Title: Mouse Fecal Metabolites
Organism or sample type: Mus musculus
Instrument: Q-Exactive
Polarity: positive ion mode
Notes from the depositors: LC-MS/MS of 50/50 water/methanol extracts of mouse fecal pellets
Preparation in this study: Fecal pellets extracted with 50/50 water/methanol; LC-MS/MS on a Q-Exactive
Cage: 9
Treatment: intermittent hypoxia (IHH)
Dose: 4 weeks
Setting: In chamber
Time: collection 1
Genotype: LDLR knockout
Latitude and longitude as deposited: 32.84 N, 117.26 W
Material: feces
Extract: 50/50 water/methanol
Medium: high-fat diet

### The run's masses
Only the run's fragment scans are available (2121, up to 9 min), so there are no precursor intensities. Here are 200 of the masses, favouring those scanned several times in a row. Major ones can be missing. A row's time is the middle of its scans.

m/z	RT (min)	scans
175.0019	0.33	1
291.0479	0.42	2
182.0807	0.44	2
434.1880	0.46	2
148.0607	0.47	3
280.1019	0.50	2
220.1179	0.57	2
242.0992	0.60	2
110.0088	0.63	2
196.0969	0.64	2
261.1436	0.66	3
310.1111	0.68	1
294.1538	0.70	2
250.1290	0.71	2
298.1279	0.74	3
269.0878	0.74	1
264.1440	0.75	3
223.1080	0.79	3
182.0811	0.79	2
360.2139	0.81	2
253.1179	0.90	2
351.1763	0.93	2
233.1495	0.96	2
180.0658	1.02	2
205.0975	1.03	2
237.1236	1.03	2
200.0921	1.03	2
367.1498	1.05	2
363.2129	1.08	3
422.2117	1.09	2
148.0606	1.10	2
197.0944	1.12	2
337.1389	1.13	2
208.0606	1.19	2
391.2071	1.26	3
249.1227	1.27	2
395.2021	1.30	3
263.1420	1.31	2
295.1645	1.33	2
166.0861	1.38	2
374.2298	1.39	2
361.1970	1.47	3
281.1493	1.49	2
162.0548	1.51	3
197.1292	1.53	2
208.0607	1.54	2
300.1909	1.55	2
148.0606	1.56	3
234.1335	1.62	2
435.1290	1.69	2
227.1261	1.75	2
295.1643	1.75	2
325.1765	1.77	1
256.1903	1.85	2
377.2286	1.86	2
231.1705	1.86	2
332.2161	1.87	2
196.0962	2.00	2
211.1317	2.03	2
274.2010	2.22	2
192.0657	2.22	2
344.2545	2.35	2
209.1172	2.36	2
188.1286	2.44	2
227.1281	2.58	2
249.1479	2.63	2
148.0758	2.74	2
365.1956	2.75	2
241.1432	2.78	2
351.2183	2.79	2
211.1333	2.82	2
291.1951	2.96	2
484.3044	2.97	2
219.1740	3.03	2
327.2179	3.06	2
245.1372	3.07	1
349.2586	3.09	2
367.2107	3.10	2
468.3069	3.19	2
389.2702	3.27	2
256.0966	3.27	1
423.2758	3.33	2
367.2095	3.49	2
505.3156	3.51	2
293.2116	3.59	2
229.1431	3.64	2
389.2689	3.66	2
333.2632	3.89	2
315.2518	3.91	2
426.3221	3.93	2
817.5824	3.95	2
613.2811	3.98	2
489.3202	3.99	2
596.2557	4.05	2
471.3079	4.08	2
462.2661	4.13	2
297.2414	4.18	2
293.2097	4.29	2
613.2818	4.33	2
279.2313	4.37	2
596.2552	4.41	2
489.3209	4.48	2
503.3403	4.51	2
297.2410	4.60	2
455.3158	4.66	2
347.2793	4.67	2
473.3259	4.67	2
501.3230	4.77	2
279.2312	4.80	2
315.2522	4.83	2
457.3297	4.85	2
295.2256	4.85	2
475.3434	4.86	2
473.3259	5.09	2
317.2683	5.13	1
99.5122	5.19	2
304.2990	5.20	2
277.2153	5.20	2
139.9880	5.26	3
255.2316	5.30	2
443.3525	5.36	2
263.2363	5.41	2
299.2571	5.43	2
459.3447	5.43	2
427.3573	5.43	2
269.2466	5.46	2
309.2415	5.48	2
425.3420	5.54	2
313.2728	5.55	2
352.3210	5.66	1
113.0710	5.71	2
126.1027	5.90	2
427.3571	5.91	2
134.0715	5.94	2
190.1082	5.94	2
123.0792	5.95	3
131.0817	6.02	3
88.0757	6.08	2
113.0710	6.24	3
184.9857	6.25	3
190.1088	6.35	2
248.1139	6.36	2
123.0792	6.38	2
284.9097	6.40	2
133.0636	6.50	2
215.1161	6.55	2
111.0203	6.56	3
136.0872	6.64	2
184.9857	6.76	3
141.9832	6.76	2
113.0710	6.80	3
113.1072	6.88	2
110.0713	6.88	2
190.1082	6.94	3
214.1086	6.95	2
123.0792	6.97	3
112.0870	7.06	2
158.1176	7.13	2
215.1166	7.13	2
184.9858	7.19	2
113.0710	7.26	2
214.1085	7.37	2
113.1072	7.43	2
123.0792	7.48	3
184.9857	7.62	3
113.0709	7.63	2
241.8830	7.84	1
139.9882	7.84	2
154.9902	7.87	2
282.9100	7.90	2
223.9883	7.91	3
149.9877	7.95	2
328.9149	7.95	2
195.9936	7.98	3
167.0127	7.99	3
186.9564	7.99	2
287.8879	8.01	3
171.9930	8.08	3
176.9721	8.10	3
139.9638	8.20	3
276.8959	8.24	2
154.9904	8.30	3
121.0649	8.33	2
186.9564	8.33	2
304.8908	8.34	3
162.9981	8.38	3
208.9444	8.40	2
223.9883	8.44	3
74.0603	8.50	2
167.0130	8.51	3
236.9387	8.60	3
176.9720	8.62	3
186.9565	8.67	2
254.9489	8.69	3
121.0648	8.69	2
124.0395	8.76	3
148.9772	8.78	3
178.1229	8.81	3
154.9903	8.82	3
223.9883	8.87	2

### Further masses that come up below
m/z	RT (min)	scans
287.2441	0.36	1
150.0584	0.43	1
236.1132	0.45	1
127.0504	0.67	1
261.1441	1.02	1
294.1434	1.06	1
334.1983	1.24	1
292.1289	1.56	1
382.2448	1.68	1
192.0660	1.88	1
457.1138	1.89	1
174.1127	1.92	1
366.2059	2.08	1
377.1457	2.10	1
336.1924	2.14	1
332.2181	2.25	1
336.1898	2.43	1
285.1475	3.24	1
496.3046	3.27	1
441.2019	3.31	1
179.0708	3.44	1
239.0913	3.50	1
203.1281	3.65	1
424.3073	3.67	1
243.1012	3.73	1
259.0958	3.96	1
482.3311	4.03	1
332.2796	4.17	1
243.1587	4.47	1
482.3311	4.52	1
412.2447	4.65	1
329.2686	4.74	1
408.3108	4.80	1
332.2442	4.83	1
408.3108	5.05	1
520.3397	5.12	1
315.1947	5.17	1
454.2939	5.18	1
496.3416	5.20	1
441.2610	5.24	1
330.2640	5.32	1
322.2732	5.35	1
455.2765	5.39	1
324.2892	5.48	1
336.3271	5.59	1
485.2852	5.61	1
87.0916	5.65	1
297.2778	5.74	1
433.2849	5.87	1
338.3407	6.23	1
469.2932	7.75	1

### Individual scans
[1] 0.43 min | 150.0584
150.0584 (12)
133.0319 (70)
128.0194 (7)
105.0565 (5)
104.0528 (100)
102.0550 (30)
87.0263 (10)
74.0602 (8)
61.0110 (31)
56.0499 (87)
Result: Putatively Methionine (C5H11NO2S, [M+H]+): CSCCC(N)C(=O)O. Class: Organic acids and derivatives > Carboxylic acids and derivatives.
Peak formulas, by exact mass:
  m/z 150.0584 C5H12NO2S+ precursor
  m/z 133.0319 C5H9O2S+ loss of NH3
  m/z 104.0528 C4H10NS+ loss of CH2O2
  m/z 102.0550 C4H8NO2+ loss of CH4S
  m/z 87.0263 C4H7S+ loss of CH5NO2
  m/z 74.0602 C3H8NO+ loss of C2H4OS
  m/z 61.0110 C2H5S+ loss of C3H7NO2
  m/z 56.0499 C3H6N+ loss of C2H6O2S

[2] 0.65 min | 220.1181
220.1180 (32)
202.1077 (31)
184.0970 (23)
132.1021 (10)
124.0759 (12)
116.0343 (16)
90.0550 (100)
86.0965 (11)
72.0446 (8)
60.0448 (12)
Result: C9H17NO5, seen as [M+H]+. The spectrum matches pantothenic acid, CC(C)(CO)C(O)C(=O)NCCC(=O)O (MSI level 2).
Peak formulas, by exact mass:
  m/z 220.1180 C9H18NO5+ precursor
  m/z 202.1077 C9H16NO4+ loss of H2O
  m/z 184.0970 C9H14NO3+ loss of 2 H2O
  m/z 124.0759 C7H10NO+
  m/z 116.0343 C4H6NO3+ (piece *C(=O)NCCC(=O)O)
  m/z 90.0550 C3H8NO2+ loss of C6H10O3
  m/z 86.0965 C5H12N+ loss of C4H6O5
  m/z 72.0446 C3H6NO+ loss of C6H12O4

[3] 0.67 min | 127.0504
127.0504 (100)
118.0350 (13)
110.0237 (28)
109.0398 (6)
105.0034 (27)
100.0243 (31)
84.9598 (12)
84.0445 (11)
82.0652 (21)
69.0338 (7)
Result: Tentatively Thymine, Cc1cnc(O)nc1O (C5H6N2O2, [M+H]+).

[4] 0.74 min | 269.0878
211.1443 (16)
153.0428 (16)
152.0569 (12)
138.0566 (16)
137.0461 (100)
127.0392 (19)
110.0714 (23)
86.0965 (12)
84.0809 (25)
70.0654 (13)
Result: Tentatively Allopurinol riboside, OCC1OC(n2ncc3c(O)ncnc32)C(O)C1O (C10H12N4O5, [M+H]+). Class: Purine nucleosides.
Peak formulas, by exact mass:
  m/z 137.0461 C5H5N4O+ loss of C5H8O4
  m/z 127.0392 C6H7O3+ loss of C4H6N4O2
  m/z 110.0714 C5H8N3+ loss of C5H5NO5
  m/z 84.0809 C5H10N+ loss of C5H3N3O5
  m/z 70.0654 C4H8N+ loss of C6H5N3O5
Possible structures for C10H12N4O5 [M+H]+ (probability):
  Allopurinol riboside, OCC1OC(n2ncc3c(O)ncnc32)C(O)C1O, p=0.69
  Inosine, O=c1nc[nH]c2c1ncn2C1OC(CO)C(O)C1O, p=0.20
  something else, p=0.11

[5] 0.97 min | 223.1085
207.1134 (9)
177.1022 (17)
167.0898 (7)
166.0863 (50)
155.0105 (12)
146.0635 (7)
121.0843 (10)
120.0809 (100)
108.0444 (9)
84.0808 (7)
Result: C11H14N2O3, [M+H]+: Glycyl-L-phenylalanine or an isomer (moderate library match). NCC(=O)NC(Cc1ccccc1)C(=O)O.
Peak formulas, by exact mass:
  m/z 177.1022 C10H13N2O+ loss of CH2O2
  m/z 166.0863 C9H12NO2+ loss of C2H3NO
  m/z 120.0809 C8H10N+ loss of C3H5NO3
  m/z 108.0444 C6H6NO+ loss of C5H9NO2
  m/z 84.0808 C5H10N+ loss of C6H5NO3

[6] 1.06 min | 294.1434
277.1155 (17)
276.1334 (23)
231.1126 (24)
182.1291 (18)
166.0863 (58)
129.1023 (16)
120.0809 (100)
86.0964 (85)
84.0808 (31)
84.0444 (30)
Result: Tentatively Gln-Phe, NC(=O)CCC(N)C(=O)NC(Cc1ccccc1)C(=O)O or a related isomer (C14H19N3O4, [M+H]+). Class: Carboxylic acids and derivatives.
Peak formulas, by exact mass:
  m/z 276.1334 C14H18N3O3+ loss of H2O
  m/z 231.1126 C13H15N2O2+ loss of CH5NO2
  m/z 182.1291 C9H16N3O+ loss of C5H4O3
  m/z 166.0863 C9H12NO2+ loss of C5H8N2O2
  m/z 129.1023 C6H13N2O+ loss of C8H7NO3
  m/z 120.0809 C8H10N+ loss of C6H10N2O4
  m/z 86.0964 C5H12N+
  m/z 84.0808 C5H10N+
  m/z 84.0444 C4H6NO+
Possible structures for C14H19N3O4 [M+H]+ (probability):
  Gln-Phe, NC(=O)CCC(N)C(=O)NC(Cc1ccccc1)C(=O)O, p=0.42
  Phe-Gln, NC(=O)CCC(NC(=O)C(N)Cc1ccccc1)C(=O)O, p=0.03
  something else, p=0.55

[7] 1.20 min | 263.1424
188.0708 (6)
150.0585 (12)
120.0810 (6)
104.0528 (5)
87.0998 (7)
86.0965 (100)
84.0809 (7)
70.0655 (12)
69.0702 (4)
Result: Likely Leu-met, CSCCC(NC(=O)C(N)CC(C)C)C(=O)O or a close isomer (C11H22N2O3S, [M+H]+). Class: Carboxylic acids and derivatives.
Peak formulas, by exact mass:
  m/z 150.0585 C5H12NO2S+ loss of C6H11NO
  m/z 120.0810 C8H10N+
  m/z 104.0528 C4H10NS+ loss of C7H13NO3
  m/z 86.0965 C5H12N+ loss of C6H11NO3S
  m/z 84.0809 C5H10N+ loss of C6H13NO3S
  m/z 70.0655 C4H8N+ loss of C7H15NO3S
  m/z 69.0702 C5H9+ loss of C6H14N2O3S
Possible structures for C11H22N2O3S [M+H]+ (probability):
  Leu-met, CSCCC(NC(=O)C(N)CC(C)C)C(=O)O, p=0.19
  H-Ile-Met-OH, CCC(C)C(N)C(=O)NC(CCSC)C(=O)O, p=0.10
  something else, p=0.71

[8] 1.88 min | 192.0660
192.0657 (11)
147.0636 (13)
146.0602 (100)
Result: Tentatively 5-hydroxyindole-3-acetic acid, O=C(O)Cc1c[nH]c2ccc(O)cc12 (C10H9NO3, [M+H]+). Class: Indoles and derivatives.
Peak formulas, by exact mass:
  m/z 192.0657 C10H10NO3+ precursor
  m/z 146.0602 C9H8NO+ loss of CH2O2
Possible structures for C10H9NO3 [M+H]+ (probability):
  5-hydroxyindole-3-acetic acid, O=C(O)Cc1c[nH]c2ccc(O)cc12, p=0.56
  (2-oxo-2,3-dihydro-1H-indol-3-yl)acetic acid, O=C(O)CC1C(O)=Nc2ccccc21, p=0.07
  something else, p=0.37

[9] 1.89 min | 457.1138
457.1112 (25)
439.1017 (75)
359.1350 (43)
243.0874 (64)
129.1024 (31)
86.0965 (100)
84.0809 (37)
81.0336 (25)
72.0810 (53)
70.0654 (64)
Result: Tentatively flavin mononucleotide, Cc1cc2nc3c(O)nc(=O)nc-3n(CC(O)C(O)C(O)COP(=O)(O)O)c2cc1C (C17H21N4O9P, [M+H]+).
Peak formulas, by exact mass:
  m/z 457.1112 C17H22N4O9P+ precursor
  m/z 439.1017 C17H20N4O8P+ loss of H2O
  m/z 359.1350 C17H19N4O5+ loss of H3PO4
  m/z 129.1024 C6H13N2O+
  m/z 86.0965 C5H12N+
  m/z 84.0809 C5H10N+
  m/z 81.0336 C5H5O+
  m/z 72.0810 C4H10N+
  m/z 70.0654 C4H8N+
Possible structures for C17H21N4O9P [M+H]+ (probability):
  flavin mononucleotide, Cc1cc2nc3c(O)nc(=O)nc-3n(CC(O)C(O)C(O)COP(=O)(O)O)c2cc1C, p=0.61
  Cc1cc2nc3c(=O)[nH]c(=O)nc-3n(CC(O)C(OP(=O)(O)O)C(O)CO)c2cc1C, p=0.14
  Cc1cc2nc3c(=O)[nH]c(=O)nc-3n(CC(O)C(O)C(CO)OP(=O)(O)O)c2cc1C, p=0.09
  Cc1ccc2c(nc3c(=O)[nH]c(=O)nc-3n2CC(O)C(O)C(O)COP(=O)(O)O)c1C, p=0.06
  Cc1cc2nc3c(=O)n(P(=O)(O)O)c(=O)nc-3n(CC(O)C(O)C(O)CO)c2cc1C, p=0.05
  something else, p=0.05

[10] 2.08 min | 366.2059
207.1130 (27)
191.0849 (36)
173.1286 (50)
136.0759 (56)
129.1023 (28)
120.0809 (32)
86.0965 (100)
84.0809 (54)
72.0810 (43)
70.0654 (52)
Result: Tentatively Ser-Ile-Phe, CCC(C)C(NC(=O)C(N)CO)C(=O)NC(Cc1ccccc1)C(=O)O or a related isomer (C18H27N3O5, [M+H]+). Class: Polypeptides.
Peak formulas, by exact mass:
  m/z 207.1130 C11H15N2O2+ loss of C7H13NO3
  m/z 191.0849 C15H11+
  m/z 173.1286 C8H17N2O2+ loss of C10H11NO3
  m/z 136.0759 C8H10NO+
  m/z 129.1023 C6H13N2O+
  m/z 120.0809 C8H10N+
  m/z 86.0965 C5H12N+
  m/z 84.0809 C5H10N+
  m/z 72.0810 C4H10N+
  m/z 70.0654 C4H8N+

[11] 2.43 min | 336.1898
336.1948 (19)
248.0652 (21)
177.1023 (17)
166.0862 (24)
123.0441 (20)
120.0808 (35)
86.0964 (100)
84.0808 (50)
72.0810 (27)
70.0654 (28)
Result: Tentatively Leu-Gly-Phe, CC(C)CC(N)C(=O)NCC(=O)NC(Cc1ccccc1)C(=O)O or a related isomer (C17H25N3O4, [M+H]+).
Peak formulas, by exact mass:
  m/z 336.1948 C17H26N3O4+ precursor
  m/z 177.1023 C10H13N2O+ loss of C7H13NO3
  m/z 166.0862 C9H12NO2+ loss of C8H14N2O2
  m/z 123.0441 C7H7O2+
  m/z 120.0808 C8H10N+
  m/z 86.0964 C5H12N+
  m/z 84.0808 C5H10N+
  m/z 72.0810 C4H10N+
  m/z 70.0654 C4H8N+
Possible structures for C17H25N3O4 [M+H]+ (probability):
  Leu-Gly-Phe, CC(C)CC(N)C(=O)NCC(=O)NC(Cc1ccccc1)C(=O)O, p=0.14
  Ile-Gly-Phe, CCC(C)C(N)C(=O)NCC(=O)NC(Cc1ccccc1)C(=O)O, p=0.06
  Gly-Leu-Phe, CC(C)CC(NC(=O)CN)C(=O)NC(Cc1ccccc1)C(=O)O, p=0.05
  something else, p=0.75

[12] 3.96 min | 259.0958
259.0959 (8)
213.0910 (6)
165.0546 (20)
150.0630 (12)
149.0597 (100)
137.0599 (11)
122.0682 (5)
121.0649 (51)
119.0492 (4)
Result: C15H14O4, seen as [M+H]+; assigned to O-Desmethylangolensin, CC(C(=O)c1ccc(O)cc1O)c1ccc(O)cc1. Class: Stilbenes.
Peak formulas, by exact mass:
  m/z 259.0959 C15H15O4+ precursor
  m/z 213.0910 C14H13O2+ loss of CH2O2
  m/z 165.0546 C9H9O3+ (piece *C(C)C(=O)c1ccc(O)cc1O)
  m/z 149.0597 C9H9O2+ (piece *C(=O)C(C)c1ccc(O)cc1)
  m/z 137.0599 C8H9O2+ loss of C7H6O2
  m/z 121.0649 C8H9O+ (piece *C(C)c1ccc(O)cc1)
  m/z 119.0492 C8H7O+ loss of C7H8O3
Possible structures for C15H14O4 [M+H]+ (probability):
  O-Desmethylangolensin, CC(C(=O)c1ccc(O)cc1O)c1ccc(O)cc1, p=0.97
  something else, p=0.03

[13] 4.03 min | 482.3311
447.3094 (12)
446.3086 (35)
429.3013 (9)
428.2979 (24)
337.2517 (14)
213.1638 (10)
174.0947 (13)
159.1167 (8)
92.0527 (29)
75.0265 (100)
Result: Tentatively CSCCNC(=O)CCC(C)C1CCC2C3C(O)C(O)C4CC(O)CCC4(C)C3CCC12C (C27H47NO4S, [M+H]+). Class: Steroids and steroid derivatives.
Peak formulas, by exact mass:
  m/z 446.3086 C27H44NO2S+ loss of 2 H2O
  m/z 428.2979 C27H42NOS+ loss of 3 H2O
  m/z 337.2517 C24H33O+
  m/z 213.1638 C16H21+
  m/z 174.0947 C8H16NOS+
  m/z 159.1167 C12H15+
  m/z 92.0527 C3H10NS+
  m/z 75.0265 C3H7S+
Possible structures for C27H47NO4S [M+H]+ (probability):
  CSCCNC(=O)CCC(C)C1CCC2C3C(O)C(O)C4CC(O)CCC4(C)C3CCC12C, p=0.55
  CSCCNC(=O)CCC(C)C1CCC2C3C(O)CC4CC(O)CCC4(C)C3CC(O)C12C, p=0.17
  something else, p=0.28

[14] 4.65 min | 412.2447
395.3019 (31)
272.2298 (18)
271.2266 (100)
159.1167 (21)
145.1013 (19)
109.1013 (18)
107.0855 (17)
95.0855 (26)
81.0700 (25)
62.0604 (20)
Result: Level 3: LPE 13:0 | C18H38NO7P | [M+H]+.
Peak formulas, by exact mass:
  m/z 271.2266 C16H31O3+ loss of C2H8NO4P
  m/z 159.1167 C12H15+
  m/z 145.1013 C11H13+
  m/z 109.1013 C8H13+
  m/z 107.0855 C8H11+
  m/z 95.0855 C7H11+
  m/z 81.0700 C6H9+
  m/z 62.0604 C2H8NO+

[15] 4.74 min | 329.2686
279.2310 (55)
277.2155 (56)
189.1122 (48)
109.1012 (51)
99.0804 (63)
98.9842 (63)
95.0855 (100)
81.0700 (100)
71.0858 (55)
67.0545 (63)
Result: A weak lead: FA 18:1;O2 methyl ester, C19H36O4, [M+H]+.
Peak formulas, by exact mass:
  m/z 279.2310 C18H31O2+
  m/z 277.2155 C18H29O2+
  m/z 189.1122 C9H17O4+ loss of C10H20
  m/z 109.1012 C8H13+
  m/z 99.0804 C6H11O+
  m/z 95.0855 C7H11+
  m/z 81.0700 C6H9+
  m/z 71.0858 C5H11+
  m/z 67.0545 C5H7+

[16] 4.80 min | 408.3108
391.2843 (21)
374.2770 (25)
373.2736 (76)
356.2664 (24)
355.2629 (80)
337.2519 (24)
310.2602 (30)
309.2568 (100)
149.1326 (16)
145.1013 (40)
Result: Tentative: 12-Ketolithocholic acid (C24H38O4, [M+NH4]+), CC(CCC(=O)O)C1CCC2C3CCC4CC(O)CCC4(C)C3CC(=O)C12C, or a close isomer.
Peak formulas, by exact mass:
  m/z 391.2843 C24H39O4+ loss of NH3
  m/z 373.2736 C24H37O3+ loss of H2O + NH3
  m/z 355.2629 C24H35O2+ loss of 2 H2O + NH3
  m/z 337.2519 C24H33O+
  m/z 309.2568 C23H33+
  m/z 149.1326 C11H17+
  m/z 145.1013 C11H13+

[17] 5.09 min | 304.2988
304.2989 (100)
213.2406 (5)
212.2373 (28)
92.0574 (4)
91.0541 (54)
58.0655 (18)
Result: Benzododecinium, CCCCCCCCCCCC[N+](C)(C)Cc1ccccc1 or a close isomer (C21H38N, [M]+). Class: Benzene and substituted derivatives.
Peak formulas, by exact mass:
  m/z 304.2989 C21H38N+ precursor
  m/z 212.2373 C14H30N+ loss of C7H8
  m/z 91.0541 C7H7+
  m/z 58.0655 C3H8N+

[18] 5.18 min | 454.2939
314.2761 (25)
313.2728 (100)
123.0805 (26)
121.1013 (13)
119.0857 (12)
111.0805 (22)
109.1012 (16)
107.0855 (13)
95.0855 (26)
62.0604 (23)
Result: Level 3: LPE 16:0 | C21H44NO7P | [M+H]+.
Peak formulas, by exact mass:
  m/z 313.2728 C19H37O3+ loss of C2H8NO4P
  m/z 123.0805 C8H11O+
  m/z 119.0857 C9H11+
  m/z 111.0805 C7H11O+
  m/z 109.1012 C8H13+
  m/z 107.0855 C8H11+
  m/z 95.0855 C7H11+
  m/z 62.0604 C2H8NO+

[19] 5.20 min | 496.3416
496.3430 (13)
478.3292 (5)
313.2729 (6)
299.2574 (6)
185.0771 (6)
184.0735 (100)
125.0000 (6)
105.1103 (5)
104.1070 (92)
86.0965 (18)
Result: Level 3: LPC 16:0 | C24H50NO7P | [M+H]+. The spectrum gives chain length, not branching or attachment site.
Peak formulas, by exact mass:
  m/z 496.3430 C24H51NO7P+ precursor
  m/z 478.3292 C24H49NO6P+ loss of H2O
  m/z 313.2729 C19H37O3+ loss of C5H14NO4P
  m/z 299.2574 C18H35O3+ loss of C6H16NO4P
  m/z 184.0735 C5H15NO4P+
  m/z 125.0000 C2H6O4P+
  m/z 104.1070 C5H14NO+
  m/z 86.0965 C5H12N+

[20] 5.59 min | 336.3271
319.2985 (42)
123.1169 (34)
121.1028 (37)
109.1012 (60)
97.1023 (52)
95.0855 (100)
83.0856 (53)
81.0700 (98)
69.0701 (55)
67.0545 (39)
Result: A weak lead: FA 22:2 amide, C22H41NO, [M+H]+.
Peak formulas, by exact mass:
  m/z 319.2985 C22H39O+ loss of NH3
  m/z 123.1169 C9H15+
  m/z 109.1012 C8H13+
  m/z 97.1023 C7H13+
  m/z 95.0855 C7H11+
  m/z 83.0856 C6H11+
  m/z 81.0700 C6H9+
  m/z 69.0701 C5H9+
  m/z 67.0545 C5H7+

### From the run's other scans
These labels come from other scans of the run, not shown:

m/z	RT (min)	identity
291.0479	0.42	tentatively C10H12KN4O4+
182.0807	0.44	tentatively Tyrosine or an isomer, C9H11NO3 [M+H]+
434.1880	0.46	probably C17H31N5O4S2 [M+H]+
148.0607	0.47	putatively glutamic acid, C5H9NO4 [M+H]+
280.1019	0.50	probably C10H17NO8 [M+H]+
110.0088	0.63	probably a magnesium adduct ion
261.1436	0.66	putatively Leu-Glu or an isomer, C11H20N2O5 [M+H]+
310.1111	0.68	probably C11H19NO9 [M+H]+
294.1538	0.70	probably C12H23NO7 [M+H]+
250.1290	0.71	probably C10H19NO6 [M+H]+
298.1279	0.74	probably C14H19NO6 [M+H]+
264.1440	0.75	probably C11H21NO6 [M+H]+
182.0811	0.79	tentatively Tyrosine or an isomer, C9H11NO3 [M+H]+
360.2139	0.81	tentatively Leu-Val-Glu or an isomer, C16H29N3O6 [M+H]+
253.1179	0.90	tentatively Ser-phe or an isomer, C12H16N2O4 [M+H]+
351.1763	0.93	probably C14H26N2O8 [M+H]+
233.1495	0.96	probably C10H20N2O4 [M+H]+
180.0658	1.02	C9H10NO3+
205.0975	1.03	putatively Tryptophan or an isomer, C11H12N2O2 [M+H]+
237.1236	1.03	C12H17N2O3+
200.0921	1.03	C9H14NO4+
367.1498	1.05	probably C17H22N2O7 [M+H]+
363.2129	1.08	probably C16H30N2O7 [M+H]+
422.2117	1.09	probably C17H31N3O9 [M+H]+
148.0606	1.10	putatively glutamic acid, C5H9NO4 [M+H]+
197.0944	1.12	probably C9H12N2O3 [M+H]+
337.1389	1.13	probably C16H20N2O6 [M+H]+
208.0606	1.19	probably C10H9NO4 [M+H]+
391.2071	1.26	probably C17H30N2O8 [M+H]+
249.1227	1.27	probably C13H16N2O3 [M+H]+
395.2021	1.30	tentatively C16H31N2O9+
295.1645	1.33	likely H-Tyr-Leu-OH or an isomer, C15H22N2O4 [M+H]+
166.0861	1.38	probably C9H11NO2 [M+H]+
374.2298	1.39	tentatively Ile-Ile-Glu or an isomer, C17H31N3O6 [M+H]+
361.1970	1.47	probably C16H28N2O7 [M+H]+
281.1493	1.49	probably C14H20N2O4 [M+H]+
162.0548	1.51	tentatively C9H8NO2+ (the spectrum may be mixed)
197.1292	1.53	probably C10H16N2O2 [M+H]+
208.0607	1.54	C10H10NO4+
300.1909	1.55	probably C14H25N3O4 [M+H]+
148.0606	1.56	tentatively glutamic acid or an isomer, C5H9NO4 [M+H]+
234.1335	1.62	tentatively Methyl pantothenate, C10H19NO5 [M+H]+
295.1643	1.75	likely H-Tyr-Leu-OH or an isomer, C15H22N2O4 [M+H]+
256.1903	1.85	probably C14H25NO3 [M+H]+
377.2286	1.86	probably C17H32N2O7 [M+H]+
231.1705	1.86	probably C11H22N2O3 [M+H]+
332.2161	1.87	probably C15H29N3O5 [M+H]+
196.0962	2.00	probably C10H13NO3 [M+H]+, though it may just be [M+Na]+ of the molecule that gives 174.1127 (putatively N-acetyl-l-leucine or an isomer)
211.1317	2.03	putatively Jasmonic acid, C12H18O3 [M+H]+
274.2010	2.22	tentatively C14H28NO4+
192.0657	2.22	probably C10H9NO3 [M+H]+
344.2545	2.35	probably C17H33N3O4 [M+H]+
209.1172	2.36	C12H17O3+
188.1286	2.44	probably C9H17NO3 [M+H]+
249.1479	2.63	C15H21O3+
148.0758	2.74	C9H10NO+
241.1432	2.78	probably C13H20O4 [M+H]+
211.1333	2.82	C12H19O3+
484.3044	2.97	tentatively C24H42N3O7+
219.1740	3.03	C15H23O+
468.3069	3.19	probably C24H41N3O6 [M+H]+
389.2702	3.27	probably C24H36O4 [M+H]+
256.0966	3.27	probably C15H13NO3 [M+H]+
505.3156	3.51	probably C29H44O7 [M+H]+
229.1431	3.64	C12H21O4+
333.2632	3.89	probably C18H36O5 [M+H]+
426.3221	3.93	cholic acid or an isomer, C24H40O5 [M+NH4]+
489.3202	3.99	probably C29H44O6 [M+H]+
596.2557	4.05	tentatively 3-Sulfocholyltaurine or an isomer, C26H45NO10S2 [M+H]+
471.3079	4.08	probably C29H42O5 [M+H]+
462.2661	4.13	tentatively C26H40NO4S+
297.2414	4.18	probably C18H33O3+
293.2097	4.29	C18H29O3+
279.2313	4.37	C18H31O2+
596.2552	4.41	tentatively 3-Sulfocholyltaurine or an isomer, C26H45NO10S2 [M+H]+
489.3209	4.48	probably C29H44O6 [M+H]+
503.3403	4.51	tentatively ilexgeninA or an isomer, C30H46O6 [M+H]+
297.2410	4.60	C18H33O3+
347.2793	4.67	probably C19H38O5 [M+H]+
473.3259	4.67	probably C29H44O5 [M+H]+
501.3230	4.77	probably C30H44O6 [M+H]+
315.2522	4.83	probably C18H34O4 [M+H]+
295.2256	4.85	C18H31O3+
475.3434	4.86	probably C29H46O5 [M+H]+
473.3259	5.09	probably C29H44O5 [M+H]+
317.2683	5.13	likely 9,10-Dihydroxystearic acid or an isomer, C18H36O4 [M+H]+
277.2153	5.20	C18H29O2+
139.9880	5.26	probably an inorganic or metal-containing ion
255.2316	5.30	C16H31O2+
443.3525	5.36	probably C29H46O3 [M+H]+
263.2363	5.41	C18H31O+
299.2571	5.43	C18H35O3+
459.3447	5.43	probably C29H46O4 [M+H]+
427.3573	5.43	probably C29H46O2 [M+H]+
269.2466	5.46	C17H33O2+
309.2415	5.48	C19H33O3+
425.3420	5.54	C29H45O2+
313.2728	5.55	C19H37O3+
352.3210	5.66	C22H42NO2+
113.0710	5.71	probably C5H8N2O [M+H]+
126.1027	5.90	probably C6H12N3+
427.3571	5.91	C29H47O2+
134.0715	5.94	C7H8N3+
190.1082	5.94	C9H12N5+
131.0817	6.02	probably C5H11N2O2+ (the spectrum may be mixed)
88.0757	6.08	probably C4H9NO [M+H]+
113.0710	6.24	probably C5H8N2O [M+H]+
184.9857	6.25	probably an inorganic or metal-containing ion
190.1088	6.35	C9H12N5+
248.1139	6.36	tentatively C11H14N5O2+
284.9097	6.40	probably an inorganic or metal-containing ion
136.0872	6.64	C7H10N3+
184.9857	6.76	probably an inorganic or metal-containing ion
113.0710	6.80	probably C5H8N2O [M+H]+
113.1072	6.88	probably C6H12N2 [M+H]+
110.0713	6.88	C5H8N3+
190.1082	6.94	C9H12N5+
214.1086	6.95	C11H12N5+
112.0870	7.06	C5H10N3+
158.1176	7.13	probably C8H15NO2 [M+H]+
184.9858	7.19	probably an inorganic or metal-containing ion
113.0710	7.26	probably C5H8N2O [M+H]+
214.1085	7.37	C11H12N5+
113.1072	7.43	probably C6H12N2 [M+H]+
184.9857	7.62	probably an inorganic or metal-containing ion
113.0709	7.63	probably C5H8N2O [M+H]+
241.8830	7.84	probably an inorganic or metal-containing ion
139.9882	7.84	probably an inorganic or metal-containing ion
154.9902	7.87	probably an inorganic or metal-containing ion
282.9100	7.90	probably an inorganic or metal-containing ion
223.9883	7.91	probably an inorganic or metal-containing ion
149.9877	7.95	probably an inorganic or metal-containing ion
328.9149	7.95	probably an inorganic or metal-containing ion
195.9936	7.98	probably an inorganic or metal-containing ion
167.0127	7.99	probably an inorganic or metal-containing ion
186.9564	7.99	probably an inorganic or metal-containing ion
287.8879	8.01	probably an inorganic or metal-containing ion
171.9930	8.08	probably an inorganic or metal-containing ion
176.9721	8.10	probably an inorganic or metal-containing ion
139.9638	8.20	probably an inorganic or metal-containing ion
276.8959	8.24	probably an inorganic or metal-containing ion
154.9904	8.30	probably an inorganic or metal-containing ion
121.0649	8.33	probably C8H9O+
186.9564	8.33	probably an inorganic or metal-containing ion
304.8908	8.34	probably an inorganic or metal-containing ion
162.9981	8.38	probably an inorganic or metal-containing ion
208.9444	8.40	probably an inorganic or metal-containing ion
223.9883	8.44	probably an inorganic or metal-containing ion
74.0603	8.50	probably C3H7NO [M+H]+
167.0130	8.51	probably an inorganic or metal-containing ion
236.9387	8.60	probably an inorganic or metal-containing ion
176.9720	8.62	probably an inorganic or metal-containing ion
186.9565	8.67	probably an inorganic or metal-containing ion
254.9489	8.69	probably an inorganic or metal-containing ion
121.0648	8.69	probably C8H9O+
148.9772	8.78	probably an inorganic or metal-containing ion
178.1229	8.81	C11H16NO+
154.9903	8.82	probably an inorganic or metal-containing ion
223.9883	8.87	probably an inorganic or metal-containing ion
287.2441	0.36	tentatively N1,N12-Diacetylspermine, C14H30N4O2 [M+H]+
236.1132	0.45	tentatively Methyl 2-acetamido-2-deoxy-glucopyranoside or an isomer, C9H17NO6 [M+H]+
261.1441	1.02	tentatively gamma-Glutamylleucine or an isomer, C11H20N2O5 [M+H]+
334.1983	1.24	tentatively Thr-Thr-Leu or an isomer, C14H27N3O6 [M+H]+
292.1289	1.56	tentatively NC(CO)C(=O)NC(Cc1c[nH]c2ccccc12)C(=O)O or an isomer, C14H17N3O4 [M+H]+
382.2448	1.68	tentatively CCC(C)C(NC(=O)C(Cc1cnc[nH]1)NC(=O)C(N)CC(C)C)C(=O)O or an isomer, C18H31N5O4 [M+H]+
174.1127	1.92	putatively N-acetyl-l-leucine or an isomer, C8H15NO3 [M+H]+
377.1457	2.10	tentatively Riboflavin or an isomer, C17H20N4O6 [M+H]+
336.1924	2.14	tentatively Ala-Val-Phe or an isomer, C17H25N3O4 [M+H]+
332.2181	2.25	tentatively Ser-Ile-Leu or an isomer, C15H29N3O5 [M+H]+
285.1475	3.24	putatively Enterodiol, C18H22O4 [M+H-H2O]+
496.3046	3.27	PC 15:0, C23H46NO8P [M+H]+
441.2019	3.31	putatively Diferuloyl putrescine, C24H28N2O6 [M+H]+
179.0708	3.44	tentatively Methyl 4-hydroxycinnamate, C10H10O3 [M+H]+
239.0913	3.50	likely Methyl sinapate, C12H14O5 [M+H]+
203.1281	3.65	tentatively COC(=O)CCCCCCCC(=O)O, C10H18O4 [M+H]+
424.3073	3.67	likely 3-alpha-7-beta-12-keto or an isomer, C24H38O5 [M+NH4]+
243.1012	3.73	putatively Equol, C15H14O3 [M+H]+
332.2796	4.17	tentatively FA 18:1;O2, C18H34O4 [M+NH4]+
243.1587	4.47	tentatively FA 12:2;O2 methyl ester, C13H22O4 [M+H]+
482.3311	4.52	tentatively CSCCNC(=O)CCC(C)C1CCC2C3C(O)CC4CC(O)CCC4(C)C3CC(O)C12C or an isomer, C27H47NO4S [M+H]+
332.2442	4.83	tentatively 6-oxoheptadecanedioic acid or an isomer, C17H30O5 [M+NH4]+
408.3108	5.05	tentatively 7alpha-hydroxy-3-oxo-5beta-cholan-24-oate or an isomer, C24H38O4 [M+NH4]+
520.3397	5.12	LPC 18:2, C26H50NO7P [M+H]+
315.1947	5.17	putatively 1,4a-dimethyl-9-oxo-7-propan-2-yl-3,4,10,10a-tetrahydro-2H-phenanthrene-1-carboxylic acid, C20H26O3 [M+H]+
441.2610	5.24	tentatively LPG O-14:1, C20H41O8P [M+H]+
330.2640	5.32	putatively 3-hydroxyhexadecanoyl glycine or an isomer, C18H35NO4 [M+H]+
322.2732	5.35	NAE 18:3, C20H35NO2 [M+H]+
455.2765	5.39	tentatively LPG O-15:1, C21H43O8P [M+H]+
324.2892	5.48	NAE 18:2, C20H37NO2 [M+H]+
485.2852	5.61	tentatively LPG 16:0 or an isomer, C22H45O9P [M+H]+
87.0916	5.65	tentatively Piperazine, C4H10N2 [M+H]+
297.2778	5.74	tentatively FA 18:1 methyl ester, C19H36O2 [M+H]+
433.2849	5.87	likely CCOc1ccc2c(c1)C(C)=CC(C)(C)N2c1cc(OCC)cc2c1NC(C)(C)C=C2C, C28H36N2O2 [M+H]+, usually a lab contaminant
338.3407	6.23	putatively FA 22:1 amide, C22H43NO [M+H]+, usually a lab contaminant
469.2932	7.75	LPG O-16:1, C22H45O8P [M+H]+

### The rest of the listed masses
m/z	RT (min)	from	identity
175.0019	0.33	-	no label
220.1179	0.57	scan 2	putatively pantothenic acid, C9H17NO5 [M+H]+
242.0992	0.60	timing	probably [M+Na]+ of the molecule that gives 220.1179 (putatively pantothenic acid)
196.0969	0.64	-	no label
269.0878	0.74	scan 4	tentatively Allopurinol riboside, C10H12N4O5 [M+H]+
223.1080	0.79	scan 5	tentatively Glycyl-L-phenylalanine or an isomer, C11H14N2O3 [M+H]+
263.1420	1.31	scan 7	likely Leu-met or an isomer, C11H22N2O3S [M+H]+
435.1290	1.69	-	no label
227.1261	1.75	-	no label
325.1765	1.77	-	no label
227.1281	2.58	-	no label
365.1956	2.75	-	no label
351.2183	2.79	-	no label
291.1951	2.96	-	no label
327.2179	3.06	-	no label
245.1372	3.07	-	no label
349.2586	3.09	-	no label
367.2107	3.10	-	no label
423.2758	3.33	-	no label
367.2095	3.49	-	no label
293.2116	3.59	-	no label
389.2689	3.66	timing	probably [M+H-H2O]+ of the molecule that gives 424.3073 (likely 3-alpha-7-beta-12-keto or an isomer)
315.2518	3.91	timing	probably [M+H-H2O]+ of the molecule that gives 333.2632 (C18H36O5)
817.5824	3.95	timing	probably [2M+H]+ of the molecule that gives 426.3221 (cholic acid or an isomer)
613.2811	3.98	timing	probably [M+NH4]+ of the molecule that gives 596.2557 (tentatively 3-Sulfocholyltaurine or an isomer)
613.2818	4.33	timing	probably [M+NH4]+ of the molecule that gives 596.2552 (tentatively 3-Sulfocholyltaurine or an isomer)
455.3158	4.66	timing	probably [M+H-H2O]+ of the molecule that gives 473.3259 (C29H44O5)
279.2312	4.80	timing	probably [M+H-2H2O]+ of the molecule that gives 315.2522 (C18H34O4)
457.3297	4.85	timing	probably [M+H-H2O]+ of the molecule that gives 475.3434 (C29H46O5)
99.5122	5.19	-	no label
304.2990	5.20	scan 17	Benzododecinium or an isomer, C21H38N [M]+, usually a lab contaminant
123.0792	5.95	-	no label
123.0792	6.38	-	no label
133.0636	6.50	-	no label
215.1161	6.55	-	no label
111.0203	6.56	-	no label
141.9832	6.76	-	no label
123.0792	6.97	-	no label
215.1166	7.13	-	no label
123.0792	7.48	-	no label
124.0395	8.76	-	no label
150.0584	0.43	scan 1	putatively Methionine, C5H11NO2S [M+H]+
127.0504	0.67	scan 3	tentatively Thymine, C5H6N2O2 [M+H]+
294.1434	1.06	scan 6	tentatively Gln-Phe or an isomer, C14H19N3O4 [M+H]+
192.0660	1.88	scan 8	tentatively 5-hydroxyindole-3-acetic acid, C10H9NO3 [M+H]+
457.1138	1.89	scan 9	tentatively flavin mononucleotide, C17H21N4O9P [M+H]+
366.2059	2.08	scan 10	tentatively Ser-Ile-Phe or an isomer, C18H27N3O5 [M+H]+
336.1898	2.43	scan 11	tentatively Leu-Gly-Phe or an isomer, C17H25N3O4 [M+H]+
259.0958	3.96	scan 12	O-Desmethylangolensin, C15H14O4 [M+H]+
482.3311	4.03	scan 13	tentatively CSCCNC(=O)CCC(C)C1CCC2C3C(O)C(O)C4CC(O)CCC4(C)C3CCC12C, C27H47NO4S [M+H]+
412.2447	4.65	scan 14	LPE 13:0, C18H38NO7P [M+H]+
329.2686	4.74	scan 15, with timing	tentatively FA 18:1;O2 methyl ester, C19H36O4 [M+H]+, though it may just be [M+H-H2O]+ of the molecule that gives 347.2793 (C19H38O5)
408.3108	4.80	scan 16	tentatively 12-Ketolithocholic acid or an isomer, C24H38O4 [M+NH4]+
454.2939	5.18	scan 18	LPE 16:0, C21H44NO7P [M+H]+
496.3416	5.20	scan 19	LPC 16:0, C24H50NO7P [M+H]+
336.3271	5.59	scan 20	tentatively FA 22:2 amide, C22H41NO [M+H]+, usually a lab contaminant

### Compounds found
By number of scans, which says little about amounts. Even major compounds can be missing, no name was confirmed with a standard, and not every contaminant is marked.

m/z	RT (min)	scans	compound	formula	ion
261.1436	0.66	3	putatively Leu-Glu or an isomer	C11H20N2O5	[M+H]+
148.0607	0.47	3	putatively glutamic acid	C5H9NO4	[M+H]+
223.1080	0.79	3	tentatively Glycyl-L-phenylalanine or an isomer	C11H14N2O3	[M+H]+
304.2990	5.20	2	Benzododecinium or an isomer, usually a lab contaminant	C21H38N	[M]+
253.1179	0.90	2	tentatively Ser-phe or an isomer	C12H16N2O4	[M+H]+
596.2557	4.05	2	tentatively 3-Sulfocholyltaurine or an isomer	C26H45NO10S2	[M+H]+
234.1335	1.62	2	tentatively Methyl pantothenate	C10H19NO5	[M+H]+
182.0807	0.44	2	tentatively Tyrosine or an isomer	C9H11NO3	[M+H]+
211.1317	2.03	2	putatively Jasmonic acid	C12H18O3	[M+H]+
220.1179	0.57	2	putatively pantothenic acid	C9H17NO5	[M+H]+
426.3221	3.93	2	cholic acid or an isomer	C24H40O5	[M+NH4]+
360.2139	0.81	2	tentatively Leu-Val-Glu or an isomer	C16H29N3O6	[M+H]+
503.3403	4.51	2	tentatively ilexgeninA or an isomer	C30H46O6	[M+H]+
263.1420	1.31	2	likely Leu-met or an isomer	C11H22N2O3S	[M+H]+
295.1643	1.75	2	likely H-Tyr-Leu-OH or an isomer	C15H22N2O4	[M+H]+
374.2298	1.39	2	tentatively Ile-Ile-Glu or an isomer	C17H31N3O6	[M+H]+
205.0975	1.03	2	putatively Tryptophan or an isomer	C11H12N2O2	[M+H]+
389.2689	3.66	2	likely 3-alpha-7-beta-12-keto or an isomer	C24H38O5	probably [M+H-H2O]+
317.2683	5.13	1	likely 9,10-Dihydroxystearic acid or an isomer	C18H36O4	[M+H]+
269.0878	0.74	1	tentatively Allopurinol riboside	C10H12N4O5	[M+H]+
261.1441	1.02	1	tentatively gamma-Glutamylleucine or an isomer	C11H20N2O5	[M+H]+
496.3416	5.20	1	LPC 16:0	C24H50NO7P	[M+H]+
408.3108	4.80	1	tentatively 12-Ketolithocholic acid or an isomer	C24H38O4	[M+NH4]+
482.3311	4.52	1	tentatively CSCCNC(=O)CCC(C)C1CCC2C3C(O)CC4CC(O)CCC4(C)C3CC(O)C12C or an isomer	C27H47NO4S	[M+H]+
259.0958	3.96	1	O-Desmethylangolensin	C15H14O4	[M+H]+
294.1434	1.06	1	tentatively Gln-Phe or an isomer	C14H19N3O4	[M+H]+
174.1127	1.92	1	putatively N-acetyl-l-leucine or an isomer	C8H15NO3	[M+H]+
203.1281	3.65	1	tentatively COC(=O)CCCCCCCC(=O)O	C10H18O4	[M+H]+
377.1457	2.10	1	tentatively Riboflavin or an isomer	C17H20N4O6	[M+H]+
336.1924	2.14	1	tentatively Ala-Val-Phe or an isomer	C17H25N3O4	[M+H]+
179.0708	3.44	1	tentatively Methyl 4-hydroxycinnamate	C10H10O3	[M+H]+
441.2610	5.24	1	tentatively LPG O-14:1	C20H41O8P	[M+H]+
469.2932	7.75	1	LPG O-16:1	C22H45O8P	[M+H]+
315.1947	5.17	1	putatively 1,4a-dimethyl-9-oxo-7-propan-2-yl-3,4,10,10a-tetrahydro-2H-phenanthrene-1-carboxylic acid	C20H26O3	[M+H]+
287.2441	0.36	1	tentatively N1,N12-Diacetylspermine	C14H30N4O2	[M+H]+
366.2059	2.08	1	tentatively Ser-Ile-Phe or an isomer	C18H27N3O5	[M+H]+
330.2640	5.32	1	putatively 3-hydroxyhexadecanoyl glycine or an isomer	C18H35NO4	[M+H]+
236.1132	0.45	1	tentatively Methyl 2-acetamido-2-deoxy-glucopyranoside or an isomer	C9H17NO6	[M+H]+
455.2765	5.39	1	tentatively LPG O-15:1	C21H43O8P	[M+H]+
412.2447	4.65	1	LPE 13:0	C18H38NO7P	[M+H]+
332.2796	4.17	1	tentatively FA 18:1;O2	C18H34O4	[M+NH4]+
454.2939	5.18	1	LPE 16:0	C21H44NO7P	[M+H]+
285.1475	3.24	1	putatively Enterodiol	C18H22O4	[M+H-H2O]+
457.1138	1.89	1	tentatively flavin mononucleotide	C17H21N4O9P	[M+H]+
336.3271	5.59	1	tentatively FA 22:2 amide, usually a lab contaminant	C22H41NO	[M+H]+
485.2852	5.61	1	tentatively LPG 16:0 or an isomer	C22H45O9P	[M+H]+
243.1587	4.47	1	tentatively FA 12:2;O2 methyl ester	C13H22O4	[M+H]+
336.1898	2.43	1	tentatively Leu-Gly-Phe or an isomer	C17H25N3O4	[M+H]+
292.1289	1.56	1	tentatively NC(CO)C(=O)NC(Cc1c[nH]c2ccccc12)C(=O)O or an isomer	C14H17N3O4	[M+H]+
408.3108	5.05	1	tentatively 7alpha-hydroxy-3-oxo-5beta-cholan-24-oate or an isomer	C24H38O4	[M+NH4]+
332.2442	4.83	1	tentatively 6-oxoheptadecanedioic acid or an isomer	C17H30O5	[M+NH4]+
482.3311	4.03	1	tentatively CSCCNC(=O)CCC(C)C1CCC2C3C(O)C(O)C4CC(O)CCC4(C)C3CCC12C	C27H47NO4S	[M+H]+
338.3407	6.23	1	putatively FA 22:1 amide, usually a lab contaminant	C22H43NO	[M+H]+
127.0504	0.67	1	tentatively Thymine	C5H6N2O2	[M+H]+
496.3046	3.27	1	PC 15:0	C23H46NO8P	[M+H]+
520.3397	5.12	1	LPC 18:2	C26H50NO7P	[M+H]+
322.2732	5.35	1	NAE 18:3	C20H35NO2	[M+H]+
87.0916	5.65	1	tentatively Piperazine	C4H10N2	[M+H]+
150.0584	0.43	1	putatively Methionine	C5H11NO2S	[M+H]+
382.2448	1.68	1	tentatively CCC(C)C(NC(=O)C(Cc1cnc[nH]1)NC(=O)C(N)CC(C)C)C(=O)O or an isomer	C18H31N5O4	[M+H]+
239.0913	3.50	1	likely Methyl sinapate	C12H14O5	[M+H]+
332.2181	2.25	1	tentatively Ser-Ile-Leu or an isomer	C15H29N3O5	[M+H]+
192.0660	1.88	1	tentatively 5-hydroxyindole-3-acetic acid	C10H9NO3	[M+H]+
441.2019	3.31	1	putatively Diferuloyl putrescine	C24H28N2O6	[M+H]+
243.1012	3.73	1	putatively Equol	C15H14O3	[M+H]+
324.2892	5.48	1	NAE 18:2	C20H37NO2	[M+H]+
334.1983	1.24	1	tentatively Thr-Thr-Leu or an isomer	C14H27N3O6	[M+H]+
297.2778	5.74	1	tentatively FA 18:1 methyl ester	C19H36O2	[M+H]+
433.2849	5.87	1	likely CCOc1ccc2c(c1)C(C)=CC(C)(C)N2c1cc(OCC)cc2c1NC(C)(C)C=C2C, usually a lab contaminant	C28H36N2O2	[M+H]+